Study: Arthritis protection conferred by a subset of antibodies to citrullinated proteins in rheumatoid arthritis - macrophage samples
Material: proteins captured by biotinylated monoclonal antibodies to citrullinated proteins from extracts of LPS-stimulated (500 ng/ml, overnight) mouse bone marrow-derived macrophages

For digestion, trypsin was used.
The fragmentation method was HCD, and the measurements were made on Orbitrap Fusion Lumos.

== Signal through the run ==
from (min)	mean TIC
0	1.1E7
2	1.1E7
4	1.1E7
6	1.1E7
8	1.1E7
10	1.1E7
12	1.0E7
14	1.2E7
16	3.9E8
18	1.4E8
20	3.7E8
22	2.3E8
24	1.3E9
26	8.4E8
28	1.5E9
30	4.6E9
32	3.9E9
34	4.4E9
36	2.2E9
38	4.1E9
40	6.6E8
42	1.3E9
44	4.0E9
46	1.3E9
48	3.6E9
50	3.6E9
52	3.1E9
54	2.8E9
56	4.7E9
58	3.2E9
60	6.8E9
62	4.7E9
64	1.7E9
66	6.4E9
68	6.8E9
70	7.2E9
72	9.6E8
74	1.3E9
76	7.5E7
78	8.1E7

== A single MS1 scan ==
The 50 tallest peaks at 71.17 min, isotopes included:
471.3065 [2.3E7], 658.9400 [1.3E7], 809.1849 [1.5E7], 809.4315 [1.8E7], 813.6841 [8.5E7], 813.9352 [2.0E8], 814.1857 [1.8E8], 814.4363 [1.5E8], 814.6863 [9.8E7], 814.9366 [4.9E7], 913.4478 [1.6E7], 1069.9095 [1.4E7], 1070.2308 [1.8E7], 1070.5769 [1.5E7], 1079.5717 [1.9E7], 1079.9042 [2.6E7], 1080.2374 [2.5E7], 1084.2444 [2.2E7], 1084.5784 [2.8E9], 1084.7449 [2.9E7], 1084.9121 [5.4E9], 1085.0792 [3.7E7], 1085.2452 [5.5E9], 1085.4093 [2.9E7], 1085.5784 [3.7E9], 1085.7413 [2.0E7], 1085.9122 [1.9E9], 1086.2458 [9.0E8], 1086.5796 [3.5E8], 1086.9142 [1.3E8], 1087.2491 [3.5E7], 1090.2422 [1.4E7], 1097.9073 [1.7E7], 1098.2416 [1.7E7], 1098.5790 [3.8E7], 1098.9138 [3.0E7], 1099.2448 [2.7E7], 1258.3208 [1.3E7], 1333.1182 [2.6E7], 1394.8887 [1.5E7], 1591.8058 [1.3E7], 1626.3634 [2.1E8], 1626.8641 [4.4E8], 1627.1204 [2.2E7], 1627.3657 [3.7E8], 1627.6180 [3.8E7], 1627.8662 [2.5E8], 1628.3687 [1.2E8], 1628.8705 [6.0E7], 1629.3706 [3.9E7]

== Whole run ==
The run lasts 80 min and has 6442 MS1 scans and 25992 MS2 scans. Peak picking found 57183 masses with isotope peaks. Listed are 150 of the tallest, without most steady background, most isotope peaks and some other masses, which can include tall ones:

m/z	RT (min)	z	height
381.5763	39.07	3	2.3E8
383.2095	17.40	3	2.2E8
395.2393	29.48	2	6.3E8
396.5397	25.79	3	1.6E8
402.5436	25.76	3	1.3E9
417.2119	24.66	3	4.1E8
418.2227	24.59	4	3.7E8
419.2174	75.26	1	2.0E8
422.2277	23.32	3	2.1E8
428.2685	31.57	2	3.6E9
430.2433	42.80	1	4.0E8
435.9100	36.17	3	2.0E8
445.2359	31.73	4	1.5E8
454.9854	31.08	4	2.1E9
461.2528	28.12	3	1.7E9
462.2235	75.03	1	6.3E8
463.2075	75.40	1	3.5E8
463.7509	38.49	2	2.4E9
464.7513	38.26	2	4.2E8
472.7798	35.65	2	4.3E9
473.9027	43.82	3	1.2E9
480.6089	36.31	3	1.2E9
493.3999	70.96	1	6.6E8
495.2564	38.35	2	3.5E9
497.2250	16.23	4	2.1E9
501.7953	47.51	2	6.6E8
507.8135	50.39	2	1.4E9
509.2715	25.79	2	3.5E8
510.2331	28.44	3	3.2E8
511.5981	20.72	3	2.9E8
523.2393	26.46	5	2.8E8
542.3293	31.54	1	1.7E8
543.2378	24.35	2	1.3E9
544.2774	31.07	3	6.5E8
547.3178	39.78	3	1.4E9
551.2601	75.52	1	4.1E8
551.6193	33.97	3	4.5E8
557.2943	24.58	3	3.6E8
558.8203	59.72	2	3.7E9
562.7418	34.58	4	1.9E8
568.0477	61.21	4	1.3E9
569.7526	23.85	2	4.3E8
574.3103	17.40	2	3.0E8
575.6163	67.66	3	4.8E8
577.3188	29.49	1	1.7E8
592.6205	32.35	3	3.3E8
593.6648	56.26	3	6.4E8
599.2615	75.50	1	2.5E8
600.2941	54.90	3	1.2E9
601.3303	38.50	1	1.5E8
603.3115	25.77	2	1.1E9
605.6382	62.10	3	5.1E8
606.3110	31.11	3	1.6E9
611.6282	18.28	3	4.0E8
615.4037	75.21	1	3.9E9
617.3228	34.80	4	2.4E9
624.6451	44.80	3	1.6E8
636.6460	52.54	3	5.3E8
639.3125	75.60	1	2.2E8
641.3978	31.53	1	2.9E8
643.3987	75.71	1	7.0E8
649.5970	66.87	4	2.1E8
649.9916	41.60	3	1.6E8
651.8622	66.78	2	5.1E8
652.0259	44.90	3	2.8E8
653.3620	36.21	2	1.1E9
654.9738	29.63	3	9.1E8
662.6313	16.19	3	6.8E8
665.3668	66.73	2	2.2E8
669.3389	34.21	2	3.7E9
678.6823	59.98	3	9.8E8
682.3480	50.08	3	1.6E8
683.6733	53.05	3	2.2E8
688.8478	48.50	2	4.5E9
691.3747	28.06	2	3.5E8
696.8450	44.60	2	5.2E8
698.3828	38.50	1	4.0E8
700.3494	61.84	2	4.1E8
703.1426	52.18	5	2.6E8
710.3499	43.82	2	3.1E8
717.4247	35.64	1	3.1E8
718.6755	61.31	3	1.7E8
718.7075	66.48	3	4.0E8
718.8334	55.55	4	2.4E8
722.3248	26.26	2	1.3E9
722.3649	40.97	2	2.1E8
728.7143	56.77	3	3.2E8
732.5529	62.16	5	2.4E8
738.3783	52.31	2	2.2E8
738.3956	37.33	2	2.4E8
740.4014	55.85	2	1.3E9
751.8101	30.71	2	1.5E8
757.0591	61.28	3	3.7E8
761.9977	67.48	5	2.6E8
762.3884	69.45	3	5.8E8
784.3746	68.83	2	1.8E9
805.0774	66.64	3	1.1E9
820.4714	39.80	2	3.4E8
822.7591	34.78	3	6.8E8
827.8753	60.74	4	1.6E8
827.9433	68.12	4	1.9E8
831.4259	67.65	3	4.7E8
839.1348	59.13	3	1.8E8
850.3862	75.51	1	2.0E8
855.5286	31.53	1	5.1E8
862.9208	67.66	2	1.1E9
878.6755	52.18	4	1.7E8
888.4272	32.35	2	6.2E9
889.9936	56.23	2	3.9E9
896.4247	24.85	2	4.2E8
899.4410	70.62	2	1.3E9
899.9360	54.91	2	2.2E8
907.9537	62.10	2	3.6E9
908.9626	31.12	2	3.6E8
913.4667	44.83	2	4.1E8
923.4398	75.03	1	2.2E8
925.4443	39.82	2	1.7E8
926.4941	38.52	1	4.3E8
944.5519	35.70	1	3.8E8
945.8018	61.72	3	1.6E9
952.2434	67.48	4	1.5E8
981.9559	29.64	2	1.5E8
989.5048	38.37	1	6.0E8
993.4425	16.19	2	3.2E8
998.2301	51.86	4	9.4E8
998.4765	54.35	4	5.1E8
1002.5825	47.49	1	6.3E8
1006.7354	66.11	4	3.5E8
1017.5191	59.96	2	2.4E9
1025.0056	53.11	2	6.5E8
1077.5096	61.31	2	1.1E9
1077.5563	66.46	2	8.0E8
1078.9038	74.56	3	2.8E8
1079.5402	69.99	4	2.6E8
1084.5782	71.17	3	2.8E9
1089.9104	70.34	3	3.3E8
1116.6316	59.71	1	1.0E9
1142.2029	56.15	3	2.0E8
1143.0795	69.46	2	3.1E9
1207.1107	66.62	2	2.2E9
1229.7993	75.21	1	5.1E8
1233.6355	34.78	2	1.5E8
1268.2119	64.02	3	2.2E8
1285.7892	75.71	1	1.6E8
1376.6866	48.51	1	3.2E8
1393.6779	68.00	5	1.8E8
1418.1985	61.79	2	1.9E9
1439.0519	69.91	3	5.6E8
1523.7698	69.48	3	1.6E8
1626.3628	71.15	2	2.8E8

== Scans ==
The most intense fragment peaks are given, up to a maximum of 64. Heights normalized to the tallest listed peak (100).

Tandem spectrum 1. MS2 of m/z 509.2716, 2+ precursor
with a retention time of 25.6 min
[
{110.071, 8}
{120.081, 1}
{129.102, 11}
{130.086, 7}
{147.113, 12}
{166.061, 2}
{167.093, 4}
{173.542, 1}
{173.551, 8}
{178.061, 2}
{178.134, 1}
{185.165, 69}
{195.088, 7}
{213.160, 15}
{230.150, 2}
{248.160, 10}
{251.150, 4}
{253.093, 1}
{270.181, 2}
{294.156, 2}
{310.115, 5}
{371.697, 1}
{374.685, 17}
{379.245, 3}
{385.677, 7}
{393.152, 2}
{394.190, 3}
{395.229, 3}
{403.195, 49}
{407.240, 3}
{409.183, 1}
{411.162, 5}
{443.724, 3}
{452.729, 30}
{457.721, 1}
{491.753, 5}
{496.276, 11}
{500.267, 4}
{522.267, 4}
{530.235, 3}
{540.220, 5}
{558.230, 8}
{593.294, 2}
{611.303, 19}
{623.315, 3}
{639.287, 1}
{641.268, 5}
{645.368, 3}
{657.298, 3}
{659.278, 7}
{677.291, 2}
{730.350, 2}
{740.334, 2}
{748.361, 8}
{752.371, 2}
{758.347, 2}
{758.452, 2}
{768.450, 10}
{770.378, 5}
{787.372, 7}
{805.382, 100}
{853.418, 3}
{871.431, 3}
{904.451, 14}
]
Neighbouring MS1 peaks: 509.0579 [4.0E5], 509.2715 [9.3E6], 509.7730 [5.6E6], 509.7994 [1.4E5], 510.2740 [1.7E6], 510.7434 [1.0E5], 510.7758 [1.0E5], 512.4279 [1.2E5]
Candidates:
  LVGHDTFTK | confident, 99%
Marked peaks: {"y7": 805.382, "a2": 185.165, "y7^2+": 403.195, "y8^2+": 452.729, "y5": 611.303, "y6^2+": 374.685, "b2": 213.160, "y8": 904.451, "y1": 147.113, "y4": 496.276, "y1-H2O": 129.102, "y2": 248.160, "immonium H": 110.071, "y6": 748.361, "y7-H2O": 787.372, "internal-GH": 195.088, "y1-NH3": 130.086, "b7": 770.378, "internal-GHDT": 411.162, "internal-GHD": 310.115, "precursor-H2O^2+": 500.267, "b5": 522.267, "internal-GH-CO": 167.093, "b6": 623.315, "b8": 871.431, "y3": 395.229, "a4": 379.245, "y7-H2O^2+": 394.190, "b8-H2O": 853.418, "b4": 407.240, "y8-H2O^2+": 443.724, "y2-H2O": 230.150, "b3": 270.181, "b7-H2O": 752.371, "y5-H2O": 593.294, "y6-H2O": 730.350, "internal-VGH": 294.156, "internal-VGHD": 409.183, "internal-HD": 253.093, "immonium F": 120.081}

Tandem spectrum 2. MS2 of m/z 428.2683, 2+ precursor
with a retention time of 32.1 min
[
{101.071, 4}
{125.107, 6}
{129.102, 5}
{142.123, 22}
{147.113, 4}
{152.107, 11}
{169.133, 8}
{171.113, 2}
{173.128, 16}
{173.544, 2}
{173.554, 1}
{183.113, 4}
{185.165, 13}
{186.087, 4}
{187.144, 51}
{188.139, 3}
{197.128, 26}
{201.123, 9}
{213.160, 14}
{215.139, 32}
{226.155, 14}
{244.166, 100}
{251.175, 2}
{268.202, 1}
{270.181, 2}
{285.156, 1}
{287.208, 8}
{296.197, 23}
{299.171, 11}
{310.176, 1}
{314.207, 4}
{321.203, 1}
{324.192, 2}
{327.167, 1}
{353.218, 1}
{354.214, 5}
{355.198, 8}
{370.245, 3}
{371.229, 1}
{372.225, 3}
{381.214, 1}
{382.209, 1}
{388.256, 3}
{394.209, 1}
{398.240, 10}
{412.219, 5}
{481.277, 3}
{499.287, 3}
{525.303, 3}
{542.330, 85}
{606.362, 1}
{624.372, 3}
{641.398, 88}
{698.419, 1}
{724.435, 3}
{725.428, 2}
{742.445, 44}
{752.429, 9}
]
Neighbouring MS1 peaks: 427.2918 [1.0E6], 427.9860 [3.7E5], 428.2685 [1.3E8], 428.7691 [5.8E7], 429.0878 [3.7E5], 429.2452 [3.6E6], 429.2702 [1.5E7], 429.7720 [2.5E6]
Candidates:
  LTVLGQPK | confident, 99%
Marked peaks: {"y2": 244.166, "y6": 641.398, "y5": 542.330, "a2": 187.144, "y7": 742.445, "b2": 215.139, "b2-H2O": 197.128, "b3-H2O": 296.197, "internal-TV-CO": 173.128, "y2-H2O": 226.155, "internal-VL": 213.160, "internal-VL-CO": 185.165, "internal-LGQ": 299.171, "internal-VLGQ": 398.240, "internal-TV": 201.123, "y3-NH3": 355.198, "y3-H2O": 354.214, "y4-NH3": 412.219, "y1-H2O": 129.102, "b3": 314.207, "y1": 147.113, "immonium Q": 101.071, "internal-GQ": 186.087, "internal-TV-H2O": 183.113, "y5-NH3": 525.303, "y3": 372.225, "y6-NH3": 624.372, "y7-H2O": 724.435, "internal-VLG": 270.181, "internal-LG": 171.113, "internal-TVLG": 371.229, "y6^2+": 321.203}

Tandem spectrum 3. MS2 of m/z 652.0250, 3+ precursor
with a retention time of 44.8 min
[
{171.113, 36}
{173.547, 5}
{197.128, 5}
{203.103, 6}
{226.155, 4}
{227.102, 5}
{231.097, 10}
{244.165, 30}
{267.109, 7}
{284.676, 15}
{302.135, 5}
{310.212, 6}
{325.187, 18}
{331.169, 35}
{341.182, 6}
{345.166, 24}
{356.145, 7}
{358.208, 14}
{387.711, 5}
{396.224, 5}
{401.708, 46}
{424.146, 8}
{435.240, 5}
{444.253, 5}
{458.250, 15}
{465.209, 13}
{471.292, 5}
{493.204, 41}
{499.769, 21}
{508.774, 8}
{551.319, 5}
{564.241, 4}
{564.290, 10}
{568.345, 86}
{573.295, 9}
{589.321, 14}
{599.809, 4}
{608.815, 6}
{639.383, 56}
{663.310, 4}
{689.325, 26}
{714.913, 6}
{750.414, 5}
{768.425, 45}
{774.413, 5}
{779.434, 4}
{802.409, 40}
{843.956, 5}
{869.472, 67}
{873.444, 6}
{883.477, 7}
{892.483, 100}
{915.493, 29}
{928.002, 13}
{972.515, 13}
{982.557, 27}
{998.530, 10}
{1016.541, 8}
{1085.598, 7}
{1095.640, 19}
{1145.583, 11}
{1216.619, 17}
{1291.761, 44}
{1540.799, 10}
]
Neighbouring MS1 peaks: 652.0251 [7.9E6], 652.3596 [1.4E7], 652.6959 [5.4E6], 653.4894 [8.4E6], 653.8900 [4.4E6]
Candidates:
  VAPEEHPVLLTEAPLNPK | confident, 99%
Marked peaks: {"y16^2+": 892.483, "y5": 568.345, "y8": 869.472, "y6": 639.383, "y7": 768.425, "y12": 1291.761, "internal-PEEH": 493.204, "b2": 171.113, "y2": 244.165, "y9": 982.557, "internal-PEEHPV": 689.325, "y10": 1095.640, "internal-PLN": 325.187, "y5^2+": 284.676, "y3": 358.208, "y17^2+": 928.002, "b9": 972.515, "internal-TE": 231.097, "b10": 1085.598, "y16-H2O^2+": 883.477, "internal-EH": 267.109, "internal-PEE": 356.145, "internal-PVL": 310.212, "y13^2+": 714.913, "y3-NH3": 341.182, "internal-TE-CO": 203.103, "internal-TEA": 302.135, "y15^2+": 843.956, "internal-PE": 227.102, "y4": 471.292, "internal-PV": 197.128, "internal-APLN": 396.224, "y5-NH3": 551.319, "y8^2+": 435.240, "y7-H2O": 750.414, "y14^2+": 779.434, "y2-H2O": 226.155, "b6": 663.310}

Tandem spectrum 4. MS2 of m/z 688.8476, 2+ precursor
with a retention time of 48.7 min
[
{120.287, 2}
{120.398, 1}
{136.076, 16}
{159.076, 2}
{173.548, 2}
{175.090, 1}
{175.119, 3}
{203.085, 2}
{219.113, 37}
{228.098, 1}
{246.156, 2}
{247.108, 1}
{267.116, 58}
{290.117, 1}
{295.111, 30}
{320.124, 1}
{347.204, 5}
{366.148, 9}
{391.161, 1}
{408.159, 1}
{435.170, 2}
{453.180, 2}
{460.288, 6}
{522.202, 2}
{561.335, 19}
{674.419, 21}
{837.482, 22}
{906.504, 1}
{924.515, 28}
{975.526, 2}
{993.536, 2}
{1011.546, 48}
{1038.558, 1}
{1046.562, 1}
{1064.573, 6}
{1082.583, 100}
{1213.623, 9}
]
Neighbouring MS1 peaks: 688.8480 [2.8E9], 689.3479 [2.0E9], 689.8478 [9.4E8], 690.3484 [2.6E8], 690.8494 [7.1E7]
Candidates:
  YMASSYLTLTAR | confident, 99%
Marked peaks: {"y10": 1082.583, "a2": 267.116, "y9": 1011.546, "b2": 295.111, "y8": 924.515, "y7": 837.482, "y6": 674.419, "y5": 561.335, "immonium Y": 136.076, "y11": 1213.623, "b3": 366.148, "y4": 460.288, "y10-H2O": 1064.573, "y3": 347.204, "y1": 175.119, "y9-H2O": 993.536, "y2": 246.156, "b4-H2O": 435.170, "b5-H2O": 522.202, "b4": 453.180, "internal-MA": 203.085, "internal-AS": 159.076, "internal-MA-CO": 175.090, "y8-H2O": 906.504, "internal-MAS": 290.117}

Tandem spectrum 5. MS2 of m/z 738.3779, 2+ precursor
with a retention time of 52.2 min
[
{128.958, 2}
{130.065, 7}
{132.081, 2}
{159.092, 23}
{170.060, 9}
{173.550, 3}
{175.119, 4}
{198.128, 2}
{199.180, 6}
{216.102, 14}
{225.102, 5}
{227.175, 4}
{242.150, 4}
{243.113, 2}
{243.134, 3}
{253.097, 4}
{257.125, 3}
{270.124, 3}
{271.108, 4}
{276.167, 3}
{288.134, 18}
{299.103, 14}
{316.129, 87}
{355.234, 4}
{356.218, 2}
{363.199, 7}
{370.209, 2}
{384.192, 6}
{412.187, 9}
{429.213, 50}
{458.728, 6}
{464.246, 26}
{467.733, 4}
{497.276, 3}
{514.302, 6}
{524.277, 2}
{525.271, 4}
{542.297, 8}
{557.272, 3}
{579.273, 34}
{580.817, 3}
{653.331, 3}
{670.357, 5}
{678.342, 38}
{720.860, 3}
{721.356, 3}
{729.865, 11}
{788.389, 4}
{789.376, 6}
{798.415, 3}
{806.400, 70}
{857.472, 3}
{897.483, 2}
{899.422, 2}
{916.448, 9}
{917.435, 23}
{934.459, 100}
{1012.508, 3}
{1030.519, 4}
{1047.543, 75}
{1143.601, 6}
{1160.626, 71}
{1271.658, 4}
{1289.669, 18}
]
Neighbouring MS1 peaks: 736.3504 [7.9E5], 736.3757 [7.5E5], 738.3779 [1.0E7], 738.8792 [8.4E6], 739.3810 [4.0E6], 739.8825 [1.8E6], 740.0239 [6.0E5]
Candidates:
  WELLQQVDTSTR | confident, 99%
Marked peaks: {"y8": 934.459, "b2": 316.129, "y9": 1047.543, "y10": 1160.626, "y7": 806.400, "b3": 429.213, "y6": 678.342, "y5": 579.273, "y4": 464.246, "immonium W": 159.092, "y8-NH3": 917.435, "a2": 288.134, "y11": 1289.669, "precursor-NH3^2+": 729.865, "y8-H2O": 916.448, "b4": 542.297, "y3": 363.199, "a4": 514.302, "y8-H2O^2+": 458.728, "y7-NH3": 789.376, "y10-NH3": 1143.601, "internal-LL-CO": 199.180, "b5": 670.357, "internal-LLQ": 355.234, "y7-H2O": 788.389, "y11-H2O": 1271.658, "y1": 175.119, "internal-LL": 227.175, "y9-NH3": 1030.519, "internal-LQ": 242.150, "y8^2+": 467.733, "b5-NH3": 653.331, "b8": 1012.508, "y10^2+": 580.817, "b6": 798.415, "internal-QQ": 257.125, "y2": 276.167, "internal-EL": 243.134, "internal-ELL": 356.218, "internal-LQQ": 370.209, "y9^2+": 524.277, "b7": 897.483}

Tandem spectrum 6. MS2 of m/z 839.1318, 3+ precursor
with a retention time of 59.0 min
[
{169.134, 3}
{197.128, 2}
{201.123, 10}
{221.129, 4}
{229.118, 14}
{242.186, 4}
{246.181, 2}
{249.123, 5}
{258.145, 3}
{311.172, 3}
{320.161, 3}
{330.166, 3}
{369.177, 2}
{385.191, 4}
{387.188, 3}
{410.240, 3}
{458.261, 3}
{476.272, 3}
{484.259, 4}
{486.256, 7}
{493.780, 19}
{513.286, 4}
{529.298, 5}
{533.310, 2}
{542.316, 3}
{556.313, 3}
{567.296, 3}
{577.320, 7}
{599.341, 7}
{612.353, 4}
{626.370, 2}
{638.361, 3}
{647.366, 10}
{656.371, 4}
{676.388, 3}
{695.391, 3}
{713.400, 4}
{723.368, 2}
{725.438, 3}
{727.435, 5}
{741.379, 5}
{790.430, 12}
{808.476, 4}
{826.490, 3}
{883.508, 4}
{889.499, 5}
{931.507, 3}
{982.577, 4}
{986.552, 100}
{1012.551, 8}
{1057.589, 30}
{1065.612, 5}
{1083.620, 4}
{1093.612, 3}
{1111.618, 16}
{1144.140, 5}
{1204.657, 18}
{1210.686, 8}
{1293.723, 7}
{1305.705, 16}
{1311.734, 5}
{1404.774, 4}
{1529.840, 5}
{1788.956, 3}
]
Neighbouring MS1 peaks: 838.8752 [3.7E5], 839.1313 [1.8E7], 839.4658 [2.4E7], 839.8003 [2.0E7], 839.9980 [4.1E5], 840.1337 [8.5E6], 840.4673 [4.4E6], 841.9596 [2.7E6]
Candidates:
  VETGVLKPGMVVTFAPVNVTTEVK | confident, 99%
Marked peaks: {"y9": 986.552, "y10": 1057.589, "y9^2+": 493.780, "y11": 1204.657, "b11": 1111.618, "y12": 1305.705, "b2": 229.118, "y7": 790.430, "a2": 201.123, "b13-H2O^2+": 647.366, "b12": 1210.686, "b10": 1012.551, "b13-H2O": 1293.723, "b5": 486.256, "y5": 577.320, "b6": 599.341, "y22^2+": 1144.140, "y10^2+": 529.298, "y8": 889.499, "b7": 727.435, "b15": 1529.840, "internal-TF": 249.123, "b13": 1311.734, "internal-PGMVV": 484.259, "internal-PGMV": 385.191, "b13^2+": 656.371, "a11": 1083.620, "internal-LK": 242.186, "internal-TF-CO": 221.129, "y13": 1404.774, "b4": 387.188, "b11^2+": 556.313, "y4": 476.272, "internal-PV-CO": 169.134, "y6": 676.388, "internal-TGV": 258.145, "y21^2+": 1093.612, "internal-PVN": 311.172, "y17": 1788.956, "internal-PVNV": 410.240, "y4-H2O": 458.261, "b3": 330.166, "internal-TFA": 320.161, "y2": 246.181, "b4-H2O": 369.177, "internal-PV": 197.128}

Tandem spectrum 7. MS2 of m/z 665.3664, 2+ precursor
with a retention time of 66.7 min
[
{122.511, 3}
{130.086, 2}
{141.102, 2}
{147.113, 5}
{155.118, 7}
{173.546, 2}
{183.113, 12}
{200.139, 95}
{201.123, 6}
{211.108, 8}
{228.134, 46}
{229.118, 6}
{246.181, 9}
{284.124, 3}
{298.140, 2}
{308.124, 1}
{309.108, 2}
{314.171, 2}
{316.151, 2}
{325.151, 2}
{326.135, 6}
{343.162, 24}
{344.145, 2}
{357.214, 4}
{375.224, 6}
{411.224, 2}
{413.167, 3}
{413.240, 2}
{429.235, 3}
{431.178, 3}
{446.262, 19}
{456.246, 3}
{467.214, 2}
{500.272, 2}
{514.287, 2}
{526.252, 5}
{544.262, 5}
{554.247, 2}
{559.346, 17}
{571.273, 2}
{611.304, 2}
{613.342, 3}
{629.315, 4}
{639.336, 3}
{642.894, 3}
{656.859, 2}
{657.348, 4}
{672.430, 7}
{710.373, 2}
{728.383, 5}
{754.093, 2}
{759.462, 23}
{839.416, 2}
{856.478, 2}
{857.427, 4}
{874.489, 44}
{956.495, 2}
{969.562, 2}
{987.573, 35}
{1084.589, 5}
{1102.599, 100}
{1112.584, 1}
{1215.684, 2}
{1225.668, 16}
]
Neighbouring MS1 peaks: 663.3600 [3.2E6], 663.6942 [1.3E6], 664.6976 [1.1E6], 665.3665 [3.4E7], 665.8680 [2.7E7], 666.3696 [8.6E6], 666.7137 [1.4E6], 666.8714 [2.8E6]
Candidates:
  NLDLDSIIAEVK | confident, 99%
Marked peaks: {"y10": 1102.599, "a2": 200.139, "b2": 228.134, "y8": 874.489, "y9": 987.573, "b3": 343.162, "y7": 759.462, "y4": 446.262, "y5": 559.346, "internal-SI-H2O": 183.113, "y2": 246.181, "b2-NH3": 211.108, "y6": 672.430, "internal-SI": 201.123, "y3": 375.224, "internal-LD": 229.118, "b3-NH3": 326.135, "y10-H2O": 1084.589, "y1": 147.113, "y3-H2O": 357.214, "internal-DLDS": 431.178, "y4-NH3": 429.235, "b4": 456.246, "internal-LDS": 316.151, "internal-IAE": 314.171, "b3-H2O": 325.151, "y8-H2O": 856.478, "internal-LDS-H2O": 298.140, "b5-NH3": 554.247, "b5": 571.273, "internal-DLD": 344.145, "y11": 1215.684, "y1-NH3": 130.086, "y9-H2O": 969.562, "internal-IAEV": 413.240, "precursor-NH3^2+": 656.859}

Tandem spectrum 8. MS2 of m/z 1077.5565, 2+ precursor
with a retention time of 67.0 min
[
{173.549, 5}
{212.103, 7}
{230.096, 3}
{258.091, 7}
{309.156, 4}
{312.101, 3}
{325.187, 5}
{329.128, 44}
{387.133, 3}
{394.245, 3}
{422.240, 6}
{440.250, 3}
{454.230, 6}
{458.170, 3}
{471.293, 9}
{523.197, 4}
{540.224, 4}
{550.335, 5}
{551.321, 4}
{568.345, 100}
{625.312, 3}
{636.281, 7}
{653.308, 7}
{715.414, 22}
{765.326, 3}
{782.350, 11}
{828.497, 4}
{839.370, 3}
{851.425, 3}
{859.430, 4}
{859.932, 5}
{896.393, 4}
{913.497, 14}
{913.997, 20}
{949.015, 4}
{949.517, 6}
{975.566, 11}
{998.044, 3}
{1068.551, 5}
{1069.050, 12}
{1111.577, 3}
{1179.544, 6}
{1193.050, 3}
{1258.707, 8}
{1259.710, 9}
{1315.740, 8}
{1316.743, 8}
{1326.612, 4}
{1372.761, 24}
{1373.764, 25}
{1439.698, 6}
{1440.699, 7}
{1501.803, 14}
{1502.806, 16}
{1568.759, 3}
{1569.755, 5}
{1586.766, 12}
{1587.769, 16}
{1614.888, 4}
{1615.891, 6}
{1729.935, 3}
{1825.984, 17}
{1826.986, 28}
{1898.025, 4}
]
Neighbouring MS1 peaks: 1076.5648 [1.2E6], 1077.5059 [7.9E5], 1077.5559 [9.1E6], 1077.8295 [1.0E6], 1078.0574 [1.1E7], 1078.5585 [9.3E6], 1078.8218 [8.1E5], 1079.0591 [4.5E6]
Candidates:
  C[Carbamidomethyl]PAPNLEGGPSVFIFPPNIK | confident, 99%
Marked peaks: {"y5": 568.345, "b3": 329.128, "y17 iso1": 1826.986, "y13 iso1": 1373.764, "y13": 1372.761, "y6": 715.414, "y17^2+ iso1": 913.997, "y17": 1825.984, "y14 iso1": 1502.806, "b15 iso1": 1587.769, "y17^2+": 913.497, "y14": 1501.803, "precursor-NH3^2+": 1069.050, "b15": 1586.766, "y8": 975.566, "b7": 782.350, "y4": 471.293, "y12 iso1": 1316.743, "y12": 1315.740, "b6": 653.308, "b2": 258.091, "b14 iso1": 1440.699, "b6-NH3": 636.281, "internal-PN": 212.103, "internal-PNLE": 454.230, "y18^2+ iso1": 949.517, "y15 iso1": 1615.891, "b14": 1439.698, "b12": 1179.544, "internal-PPNI": 422.240, "internal-PNL": 325.187, "precursor-H2O^2+": 1068.551, "b9": 896.393, "y15": 1614.888, "b5-NH3": 523.197, "b5": 540.224, "y18^2+": 949.015, "internal-PPN": 309.156, "y7": 828.497, "b13": 1326.612, "y5-NH3": 551.321, "a6": 625.312, "b7-NH3": 765.326, "b15-H2O": 1568.759, "b8": 839.370, "a2": 230.096}

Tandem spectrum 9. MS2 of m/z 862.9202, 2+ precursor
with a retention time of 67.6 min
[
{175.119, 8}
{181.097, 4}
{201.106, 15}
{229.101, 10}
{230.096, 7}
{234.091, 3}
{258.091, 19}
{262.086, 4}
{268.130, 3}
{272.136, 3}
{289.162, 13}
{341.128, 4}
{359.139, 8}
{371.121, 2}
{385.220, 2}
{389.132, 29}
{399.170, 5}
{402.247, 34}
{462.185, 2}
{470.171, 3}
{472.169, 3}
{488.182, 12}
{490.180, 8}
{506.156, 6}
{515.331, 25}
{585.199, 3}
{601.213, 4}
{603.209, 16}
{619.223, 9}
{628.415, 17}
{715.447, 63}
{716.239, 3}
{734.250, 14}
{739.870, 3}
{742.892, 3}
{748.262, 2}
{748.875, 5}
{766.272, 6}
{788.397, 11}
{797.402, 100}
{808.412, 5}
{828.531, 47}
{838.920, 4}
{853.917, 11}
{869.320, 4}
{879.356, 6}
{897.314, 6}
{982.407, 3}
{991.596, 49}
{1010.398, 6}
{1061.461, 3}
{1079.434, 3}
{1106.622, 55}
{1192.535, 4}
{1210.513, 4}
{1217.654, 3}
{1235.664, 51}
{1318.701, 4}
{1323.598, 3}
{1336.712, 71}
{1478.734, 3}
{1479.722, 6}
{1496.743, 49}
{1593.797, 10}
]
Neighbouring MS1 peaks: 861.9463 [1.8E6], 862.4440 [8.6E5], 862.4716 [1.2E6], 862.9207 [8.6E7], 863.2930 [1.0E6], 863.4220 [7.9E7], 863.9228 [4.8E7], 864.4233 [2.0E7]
Candidates:
  MPC[Carbamidomethyl]TEDYLSLILNR | confident, 99%
Marked peaks: {"y13^2+": 797.402, "y11": 1336.712, "y6": 715.447, "y9": 1106.622, "y10": 1235.664, "y12": 1496.743, "y8": 991.596, "y7": 828.531, "y3": 402.247, "b3": 389.132, "y4": 515.331, "internal-PC[Carbamidomethyl]": 258.091, "y5": 628.415, "internal-PC[Carbamidomethyl]TED": 603.209, "a2": 201.106, "b6": 734.250, "y2": 289.162, "internal-PC[Carbamidomethyl]TE": 488.182, "precursor-H2O^2+": 853.917, "y13-H2O^2+": 788.397, "y13": 1593.797, "b2": 229.101, "b5": 619.223, "b4": 490.180, "y1": 175.119, "internal-PC[Carbamidomethyl]T": 359.139, "internal-PC[Carbamidomethyl]-CO": 230.096, "internal-PC[Carbamidomethyl]TEDY": 766.272, "b8": 1010.398, "b7": 897.314, "internal-C[Carbamidomethyl]TED": 506.156, "y12-NH3": 1479.722, "y12^2+": 748.875, "internal-C[Carbamidomethyl]T": 262.086, "a7": 869.320, "y11-H2O": 1318.701, "b5-H2O": 601.213, "internal-PC[Carbamidomethyl]T-H2O": 341.128, "b10": 1210.513, "b11": 1323.598, "y10-H2O": 1217.654, "a8": 982.407, "b6-H2O": 716.239, "y12-H2O^2+": 739.870, "y2-NH3": 272.136, "internal-C[Carbamidomethyl]T-CO": 234.091, "b4-H2O": 472.169, "y12-H2O": 1478.734, "b3-H2O": 371.121, "y3-NH3": 385.220, "a4": 462.185}

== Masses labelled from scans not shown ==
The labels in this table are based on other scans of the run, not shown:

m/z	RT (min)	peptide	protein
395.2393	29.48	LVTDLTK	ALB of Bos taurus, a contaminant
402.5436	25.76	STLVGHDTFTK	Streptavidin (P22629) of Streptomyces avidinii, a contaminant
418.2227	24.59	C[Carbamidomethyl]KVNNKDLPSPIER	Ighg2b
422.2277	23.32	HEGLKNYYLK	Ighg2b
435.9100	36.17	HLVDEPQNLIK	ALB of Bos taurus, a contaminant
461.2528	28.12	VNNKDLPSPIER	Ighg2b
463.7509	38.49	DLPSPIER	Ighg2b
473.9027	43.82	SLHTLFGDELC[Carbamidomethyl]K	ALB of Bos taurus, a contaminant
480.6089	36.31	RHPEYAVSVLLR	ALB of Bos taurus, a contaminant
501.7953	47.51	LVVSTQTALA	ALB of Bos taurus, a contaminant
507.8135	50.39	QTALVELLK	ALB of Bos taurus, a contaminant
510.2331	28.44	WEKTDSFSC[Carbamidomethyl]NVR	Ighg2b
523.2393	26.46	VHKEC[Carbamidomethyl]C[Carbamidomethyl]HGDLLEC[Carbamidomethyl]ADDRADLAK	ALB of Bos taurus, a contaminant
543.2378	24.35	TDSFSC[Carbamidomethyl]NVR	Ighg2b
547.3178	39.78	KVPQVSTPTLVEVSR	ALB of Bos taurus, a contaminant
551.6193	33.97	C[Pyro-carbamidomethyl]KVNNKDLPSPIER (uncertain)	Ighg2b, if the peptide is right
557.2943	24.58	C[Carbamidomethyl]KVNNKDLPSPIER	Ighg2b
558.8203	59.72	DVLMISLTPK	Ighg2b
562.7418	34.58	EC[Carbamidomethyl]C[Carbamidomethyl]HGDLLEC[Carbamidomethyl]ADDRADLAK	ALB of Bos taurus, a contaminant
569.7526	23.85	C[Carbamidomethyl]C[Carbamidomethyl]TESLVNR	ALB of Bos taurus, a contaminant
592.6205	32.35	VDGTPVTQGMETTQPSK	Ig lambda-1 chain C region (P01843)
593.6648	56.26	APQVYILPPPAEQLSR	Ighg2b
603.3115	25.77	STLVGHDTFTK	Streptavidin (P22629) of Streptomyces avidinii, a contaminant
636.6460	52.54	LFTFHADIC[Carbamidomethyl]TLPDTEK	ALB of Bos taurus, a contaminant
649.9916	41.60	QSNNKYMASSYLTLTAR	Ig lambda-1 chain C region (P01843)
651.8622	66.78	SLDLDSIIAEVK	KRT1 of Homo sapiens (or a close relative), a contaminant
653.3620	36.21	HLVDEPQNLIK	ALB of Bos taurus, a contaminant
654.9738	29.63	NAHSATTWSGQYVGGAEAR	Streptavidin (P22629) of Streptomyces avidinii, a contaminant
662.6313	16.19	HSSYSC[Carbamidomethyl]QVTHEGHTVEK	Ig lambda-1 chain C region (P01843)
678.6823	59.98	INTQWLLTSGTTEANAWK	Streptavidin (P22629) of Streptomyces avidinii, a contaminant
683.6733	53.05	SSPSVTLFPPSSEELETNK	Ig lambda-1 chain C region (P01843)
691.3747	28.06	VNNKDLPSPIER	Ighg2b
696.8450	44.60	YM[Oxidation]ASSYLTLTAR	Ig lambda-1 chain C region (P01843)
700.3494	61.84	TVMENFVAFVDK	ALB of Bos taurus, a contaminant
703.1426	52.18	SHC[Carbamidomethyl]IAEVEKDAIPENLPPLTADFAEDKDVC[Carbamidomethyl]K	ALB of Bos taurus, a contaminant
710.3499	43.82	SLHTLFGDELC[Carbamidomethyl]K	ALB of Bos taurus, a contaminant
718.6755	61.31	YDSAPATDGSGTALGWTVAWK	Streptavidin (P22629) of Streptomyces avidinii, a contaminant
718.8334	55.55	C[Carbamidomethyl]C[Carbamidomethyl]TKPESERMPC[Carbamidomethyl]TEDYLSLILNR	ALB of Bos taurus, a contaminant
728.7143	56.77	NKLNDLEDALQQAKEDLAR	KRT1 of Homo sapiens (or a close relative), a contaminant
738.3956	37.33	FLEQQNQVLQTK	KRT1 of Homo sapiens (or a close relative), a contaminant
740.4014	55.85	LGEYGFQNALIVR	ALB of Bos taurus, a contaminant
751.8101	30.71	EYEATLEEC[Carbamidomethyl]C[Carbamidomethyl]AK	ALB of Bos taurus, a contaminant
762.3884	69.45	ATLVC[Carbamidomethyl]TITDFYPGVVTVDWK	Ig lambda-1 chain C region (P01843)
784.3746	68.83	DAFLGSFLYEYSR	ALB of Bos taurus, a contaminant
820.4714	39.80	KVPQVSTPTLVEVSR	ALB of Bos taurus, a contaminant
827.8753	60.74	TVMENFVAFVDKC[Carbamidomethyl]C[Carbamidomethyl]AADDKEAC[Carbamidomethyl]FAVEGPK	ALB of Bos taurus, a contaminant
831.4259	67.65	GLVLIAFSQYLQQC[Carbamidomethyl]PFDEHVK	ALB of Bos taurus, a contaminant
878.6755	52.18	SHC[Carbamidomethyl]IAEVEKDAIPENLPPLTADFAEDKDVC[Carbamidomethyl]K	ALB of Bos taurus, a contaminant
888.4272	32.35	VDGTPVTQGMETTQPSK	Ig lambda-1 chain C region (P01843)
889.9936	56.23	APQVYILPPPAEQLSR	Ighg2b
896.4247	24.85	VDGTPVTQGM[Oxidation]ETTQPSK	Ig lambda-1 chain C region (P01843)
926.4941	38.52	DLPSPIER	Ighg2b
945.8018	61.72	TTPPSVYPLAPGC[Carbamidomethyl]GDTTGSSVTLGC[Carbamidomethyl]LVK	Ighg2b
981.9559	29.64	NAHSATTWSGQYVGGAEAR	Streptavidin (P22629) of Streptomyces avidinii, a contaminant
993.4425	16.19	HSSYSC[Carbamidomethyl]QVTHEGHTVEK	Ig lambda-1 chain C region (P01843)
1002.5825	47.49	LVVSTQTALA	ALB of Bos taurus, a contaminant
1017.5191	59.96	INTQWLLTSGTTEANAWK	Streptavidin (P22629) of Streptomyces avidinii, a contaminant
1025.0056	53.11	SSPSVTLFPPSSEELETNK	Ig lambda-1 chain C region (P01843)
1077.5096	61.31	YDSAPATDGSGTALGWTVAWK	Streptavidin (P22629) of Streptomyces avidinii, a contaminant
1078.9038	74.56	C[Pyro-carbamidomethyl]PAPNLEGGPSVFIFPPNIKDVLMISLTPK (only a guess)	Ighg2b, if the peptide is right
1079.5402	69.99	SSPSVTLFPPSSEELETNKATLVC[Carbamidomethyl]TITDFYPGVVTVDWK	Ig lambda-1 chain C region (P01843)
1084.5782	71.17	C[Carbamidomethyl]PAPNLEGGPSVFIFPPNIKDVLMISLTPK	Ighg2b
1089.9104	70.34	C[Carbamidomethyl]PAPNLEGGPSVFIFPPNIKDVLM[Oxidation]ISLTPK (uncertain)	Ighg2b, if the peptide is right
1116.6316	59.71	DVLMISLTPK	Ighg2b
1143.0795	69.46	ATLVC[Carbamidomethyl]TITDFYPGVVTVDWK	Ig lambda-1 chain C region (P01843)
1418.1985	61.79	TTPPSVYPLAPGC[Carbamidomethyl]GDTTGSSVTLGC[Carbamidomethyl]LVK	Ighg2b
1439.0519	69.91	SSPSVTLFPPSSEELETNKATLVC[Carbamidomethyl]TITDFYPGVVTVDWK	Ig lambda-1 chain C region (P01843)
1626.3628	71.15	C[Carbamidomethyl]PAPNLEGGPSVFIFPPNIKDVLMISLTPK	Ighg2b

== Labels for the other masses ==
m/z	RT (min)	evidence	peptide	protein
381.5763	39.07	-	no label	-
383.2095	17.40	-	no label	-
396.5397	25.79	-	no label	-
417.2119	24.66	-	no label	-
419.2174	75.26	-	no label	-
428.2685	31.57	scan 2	LTVLGQPK	Anti-human Langerin 2G3 lambda chain (G0YP42)
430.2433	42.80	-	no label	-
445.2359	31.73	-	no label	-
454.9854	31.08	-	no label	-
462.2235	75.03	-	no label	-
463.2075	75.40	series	likely an ethoxylated polymer, in a series with steps of C2H4O	-
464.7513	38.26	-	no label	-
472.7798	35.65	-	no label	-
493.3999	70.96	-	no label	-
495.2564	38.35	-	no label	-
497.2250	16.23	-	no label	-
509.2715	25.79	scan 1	LVGHDTFTK	Streptavidin (P22629) of Streptomyces avidinii, a contaminant
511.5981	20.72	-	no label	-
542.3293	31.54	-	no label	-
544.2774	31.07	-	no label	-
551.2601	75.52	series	likely an ethoxylated polymer, in a series with steps of C2H4O	-
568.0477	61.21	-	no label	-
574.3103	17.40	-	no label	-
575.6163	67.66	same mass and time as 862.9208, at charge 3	MPC[Carbamidomethyl]TEDYLSLILNR	ALB of Bos taurus, a contaminant
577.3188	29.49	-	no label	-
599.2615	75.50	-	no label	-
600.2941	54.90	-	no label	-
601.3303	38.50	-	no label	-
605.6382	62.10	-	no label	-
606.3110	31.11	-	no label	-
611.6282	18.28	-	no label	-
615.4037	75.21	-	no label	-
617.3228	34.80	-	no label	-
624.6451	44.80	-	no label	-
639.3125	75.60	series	likely an ethoxylated polymer, in a series with steps of C2H4O	-
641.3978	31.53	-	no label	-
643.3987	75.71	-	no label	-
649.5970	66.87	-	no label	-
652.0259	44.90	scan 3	VAPEEHPVLLTEAPLNPK	Actg1 (or a close relative)
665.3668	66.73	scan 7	NLDLDSIIAEVK	KRT2 of Homo sapiens (or a close relative), a contaminant
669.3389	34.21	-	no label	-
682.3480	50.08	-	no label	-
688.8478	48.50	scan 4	YMASSYLTLTAR	Ig lambda-1 chain C region (P01843)
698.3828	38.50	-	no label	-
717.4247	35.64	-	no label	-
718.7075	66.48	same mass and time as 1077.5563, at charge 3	C[Carbamidomethyl]PAPNLEGGPSVFIFPPNIK	Ighg2b
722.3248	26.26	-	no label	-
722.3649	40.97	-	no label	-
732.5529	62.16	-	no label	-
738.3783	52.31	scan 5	WELLQQVDTSTR	KRT1 of Homo sapiens (or a close relative), a contaminant
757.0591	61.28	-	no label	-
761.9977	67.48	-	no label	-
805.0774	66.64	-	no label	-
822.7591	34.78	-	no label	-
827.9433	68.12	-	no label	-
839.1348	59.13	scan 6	VETGVLKPGMVVTFAPVNVTTEVK	Eef1a1
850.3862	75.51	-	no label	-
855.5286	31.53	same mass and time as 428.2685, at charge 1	LTVLGQPK	Anti-human Langerin 2G3 lambda chain (G0YP42)
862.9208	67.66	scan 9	MPC[Carbamidomethyl]TEDYLSLILNR	ALB of Bos taurus, a contaminant
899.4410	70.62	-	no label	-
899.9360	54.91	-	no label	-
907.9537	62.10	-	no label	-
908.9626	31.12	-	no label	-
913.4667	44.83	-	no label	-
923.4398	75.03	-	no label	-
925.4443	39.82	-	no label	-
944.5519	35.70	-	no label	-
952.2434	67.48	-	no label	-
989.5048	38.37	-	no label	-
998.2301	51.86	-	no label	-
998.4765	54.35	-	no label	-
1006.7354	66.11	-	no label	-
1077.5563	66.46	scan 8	C[Carbamidomethyl]PAPNLEGGPSVFIFPPNIK	Ighg2b
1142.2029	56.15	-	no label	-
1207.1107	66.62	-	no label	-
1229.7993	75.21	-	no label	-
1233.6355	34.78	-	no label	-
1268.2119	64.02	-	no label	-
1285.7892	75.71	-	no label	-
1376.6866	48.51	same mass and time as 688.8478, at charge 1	YMASSYLTLTAR	Ig lambda-1 chain C region (P01843)
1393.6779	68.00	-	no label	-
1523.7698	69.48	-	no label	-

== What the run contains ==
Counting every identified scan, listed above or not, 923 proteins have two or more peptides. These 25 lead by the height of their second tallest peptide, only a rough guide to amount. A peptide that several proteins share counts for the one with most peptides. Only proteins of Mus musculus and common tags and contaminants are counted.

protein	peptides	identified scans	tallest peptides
Ig lambda-1 chain C region (P01843)	44	258	6.2E9 4.5E9 3.1E9
Immunoglobulin heavy constant gamma 2B (Ighg2b, P01867)	88	310	3.9E9 3.7E9 2.9E9
Albumin (ALB, P02769, Bos taurus), a common contaminant	158	398	1.8E9 1.7E9 1.4E9
Streptavidin (P22629, Streptomyces avidinii), a common contaminant	33	137	2.4E9 1.1E9 1.1E9
Keratin, type II cytoskeletal 1 (KRT1, P04264, Homo sapiens), a common contaminant	63	103	5.1E8 3.2E8 2.4E8
Actin, cytoplasmic 2 (Actg1, P63260)	58	122	4.5E8 3.1E8 2.8E8
Elongation factor 1-alpha 1 (Eef1a1, P10126)	51	91	2.5E8 1.8E8 8.5E7
Keratin, type I cytoskeletal 10 (KRT10, P13645, Homo sapiens), a common contaminant	54	83	1.5E8 1.0E8 9.6E7
Keratin, type II cytoskeletal 2 epidermal (KRT2, P35908, Homo sapiens), a common contaminant	47	55	2.2E8 8.0E7 4.4E7
Histone H2B type 1-C/E/G (H2bc4, Q6ZWY9) (or a close relative)	6	8	1.2E8 7.5E7 1.1E7
Keratin, type I cytoskeletal 9 (KRT9, P35527, Homo sapiens), a common contaminant	46	71	9.6E7 7.3E7 6.7E7
Cis-aconitate decarboxylase (Acod1, P54987)	38	45	6.4E7 5.9E7 4.7E7
Myosin-9 (Myh9, Q8VDD5)	170	201	8.3E7 5.3E7 4.9E7
Vimentin (Vim, P20152)	49	53	7.0E7 5.0E7 2.1E7
Glyceraldehyde-3-phosphate dehydrogenase (Gapdh, P16858)	29	40	9.4E7 4.6E7 4.0E7
Transthyretin (TTR, O46375, Bos taurus), a common contaminant	13	16	1.3E8 4.3E7 4.0E7
Trypsin (P00761, Sus scrofa), a common contaminant	5	10	4.3E7 4.3E7 3.6E7
Pyruvate kinase PKM (Pkm, P52480)	40	47	6.7E7 4.2E7 4.2E7
Histone H2A type 1-B (H2ac4, C0HKE1) (or a close relative)	12	14	6.1E7 3.5E7 2.3E7
Peroxiredoxin-1 (Prdx1, P35700)	23	27	6.0E7 3.4E7 2.7E7
Myosin light polypeptide 6 (Myl6, Q60605)	11	12	3.3E7 3.2E7 2.0E7
Small ribosomal subunit protein eS8 (Rps8, P62242)	19	20	3.9E7 2.9E7 2.7E7
Tubulin beta-5 chain (Tubb5, P99024)	28	36	4.6E7 2.8E7 2.3E7
Heat shock 70 kDa protein 1A (Hspa1a, Q61696) (or a close relative)	20	23	3.7E7 2.7E7 1.8E7
Large ribosomal subunit protein uL30 (Rpl7, P14148)	19	19	2.9E7 2.7E7 1.2E7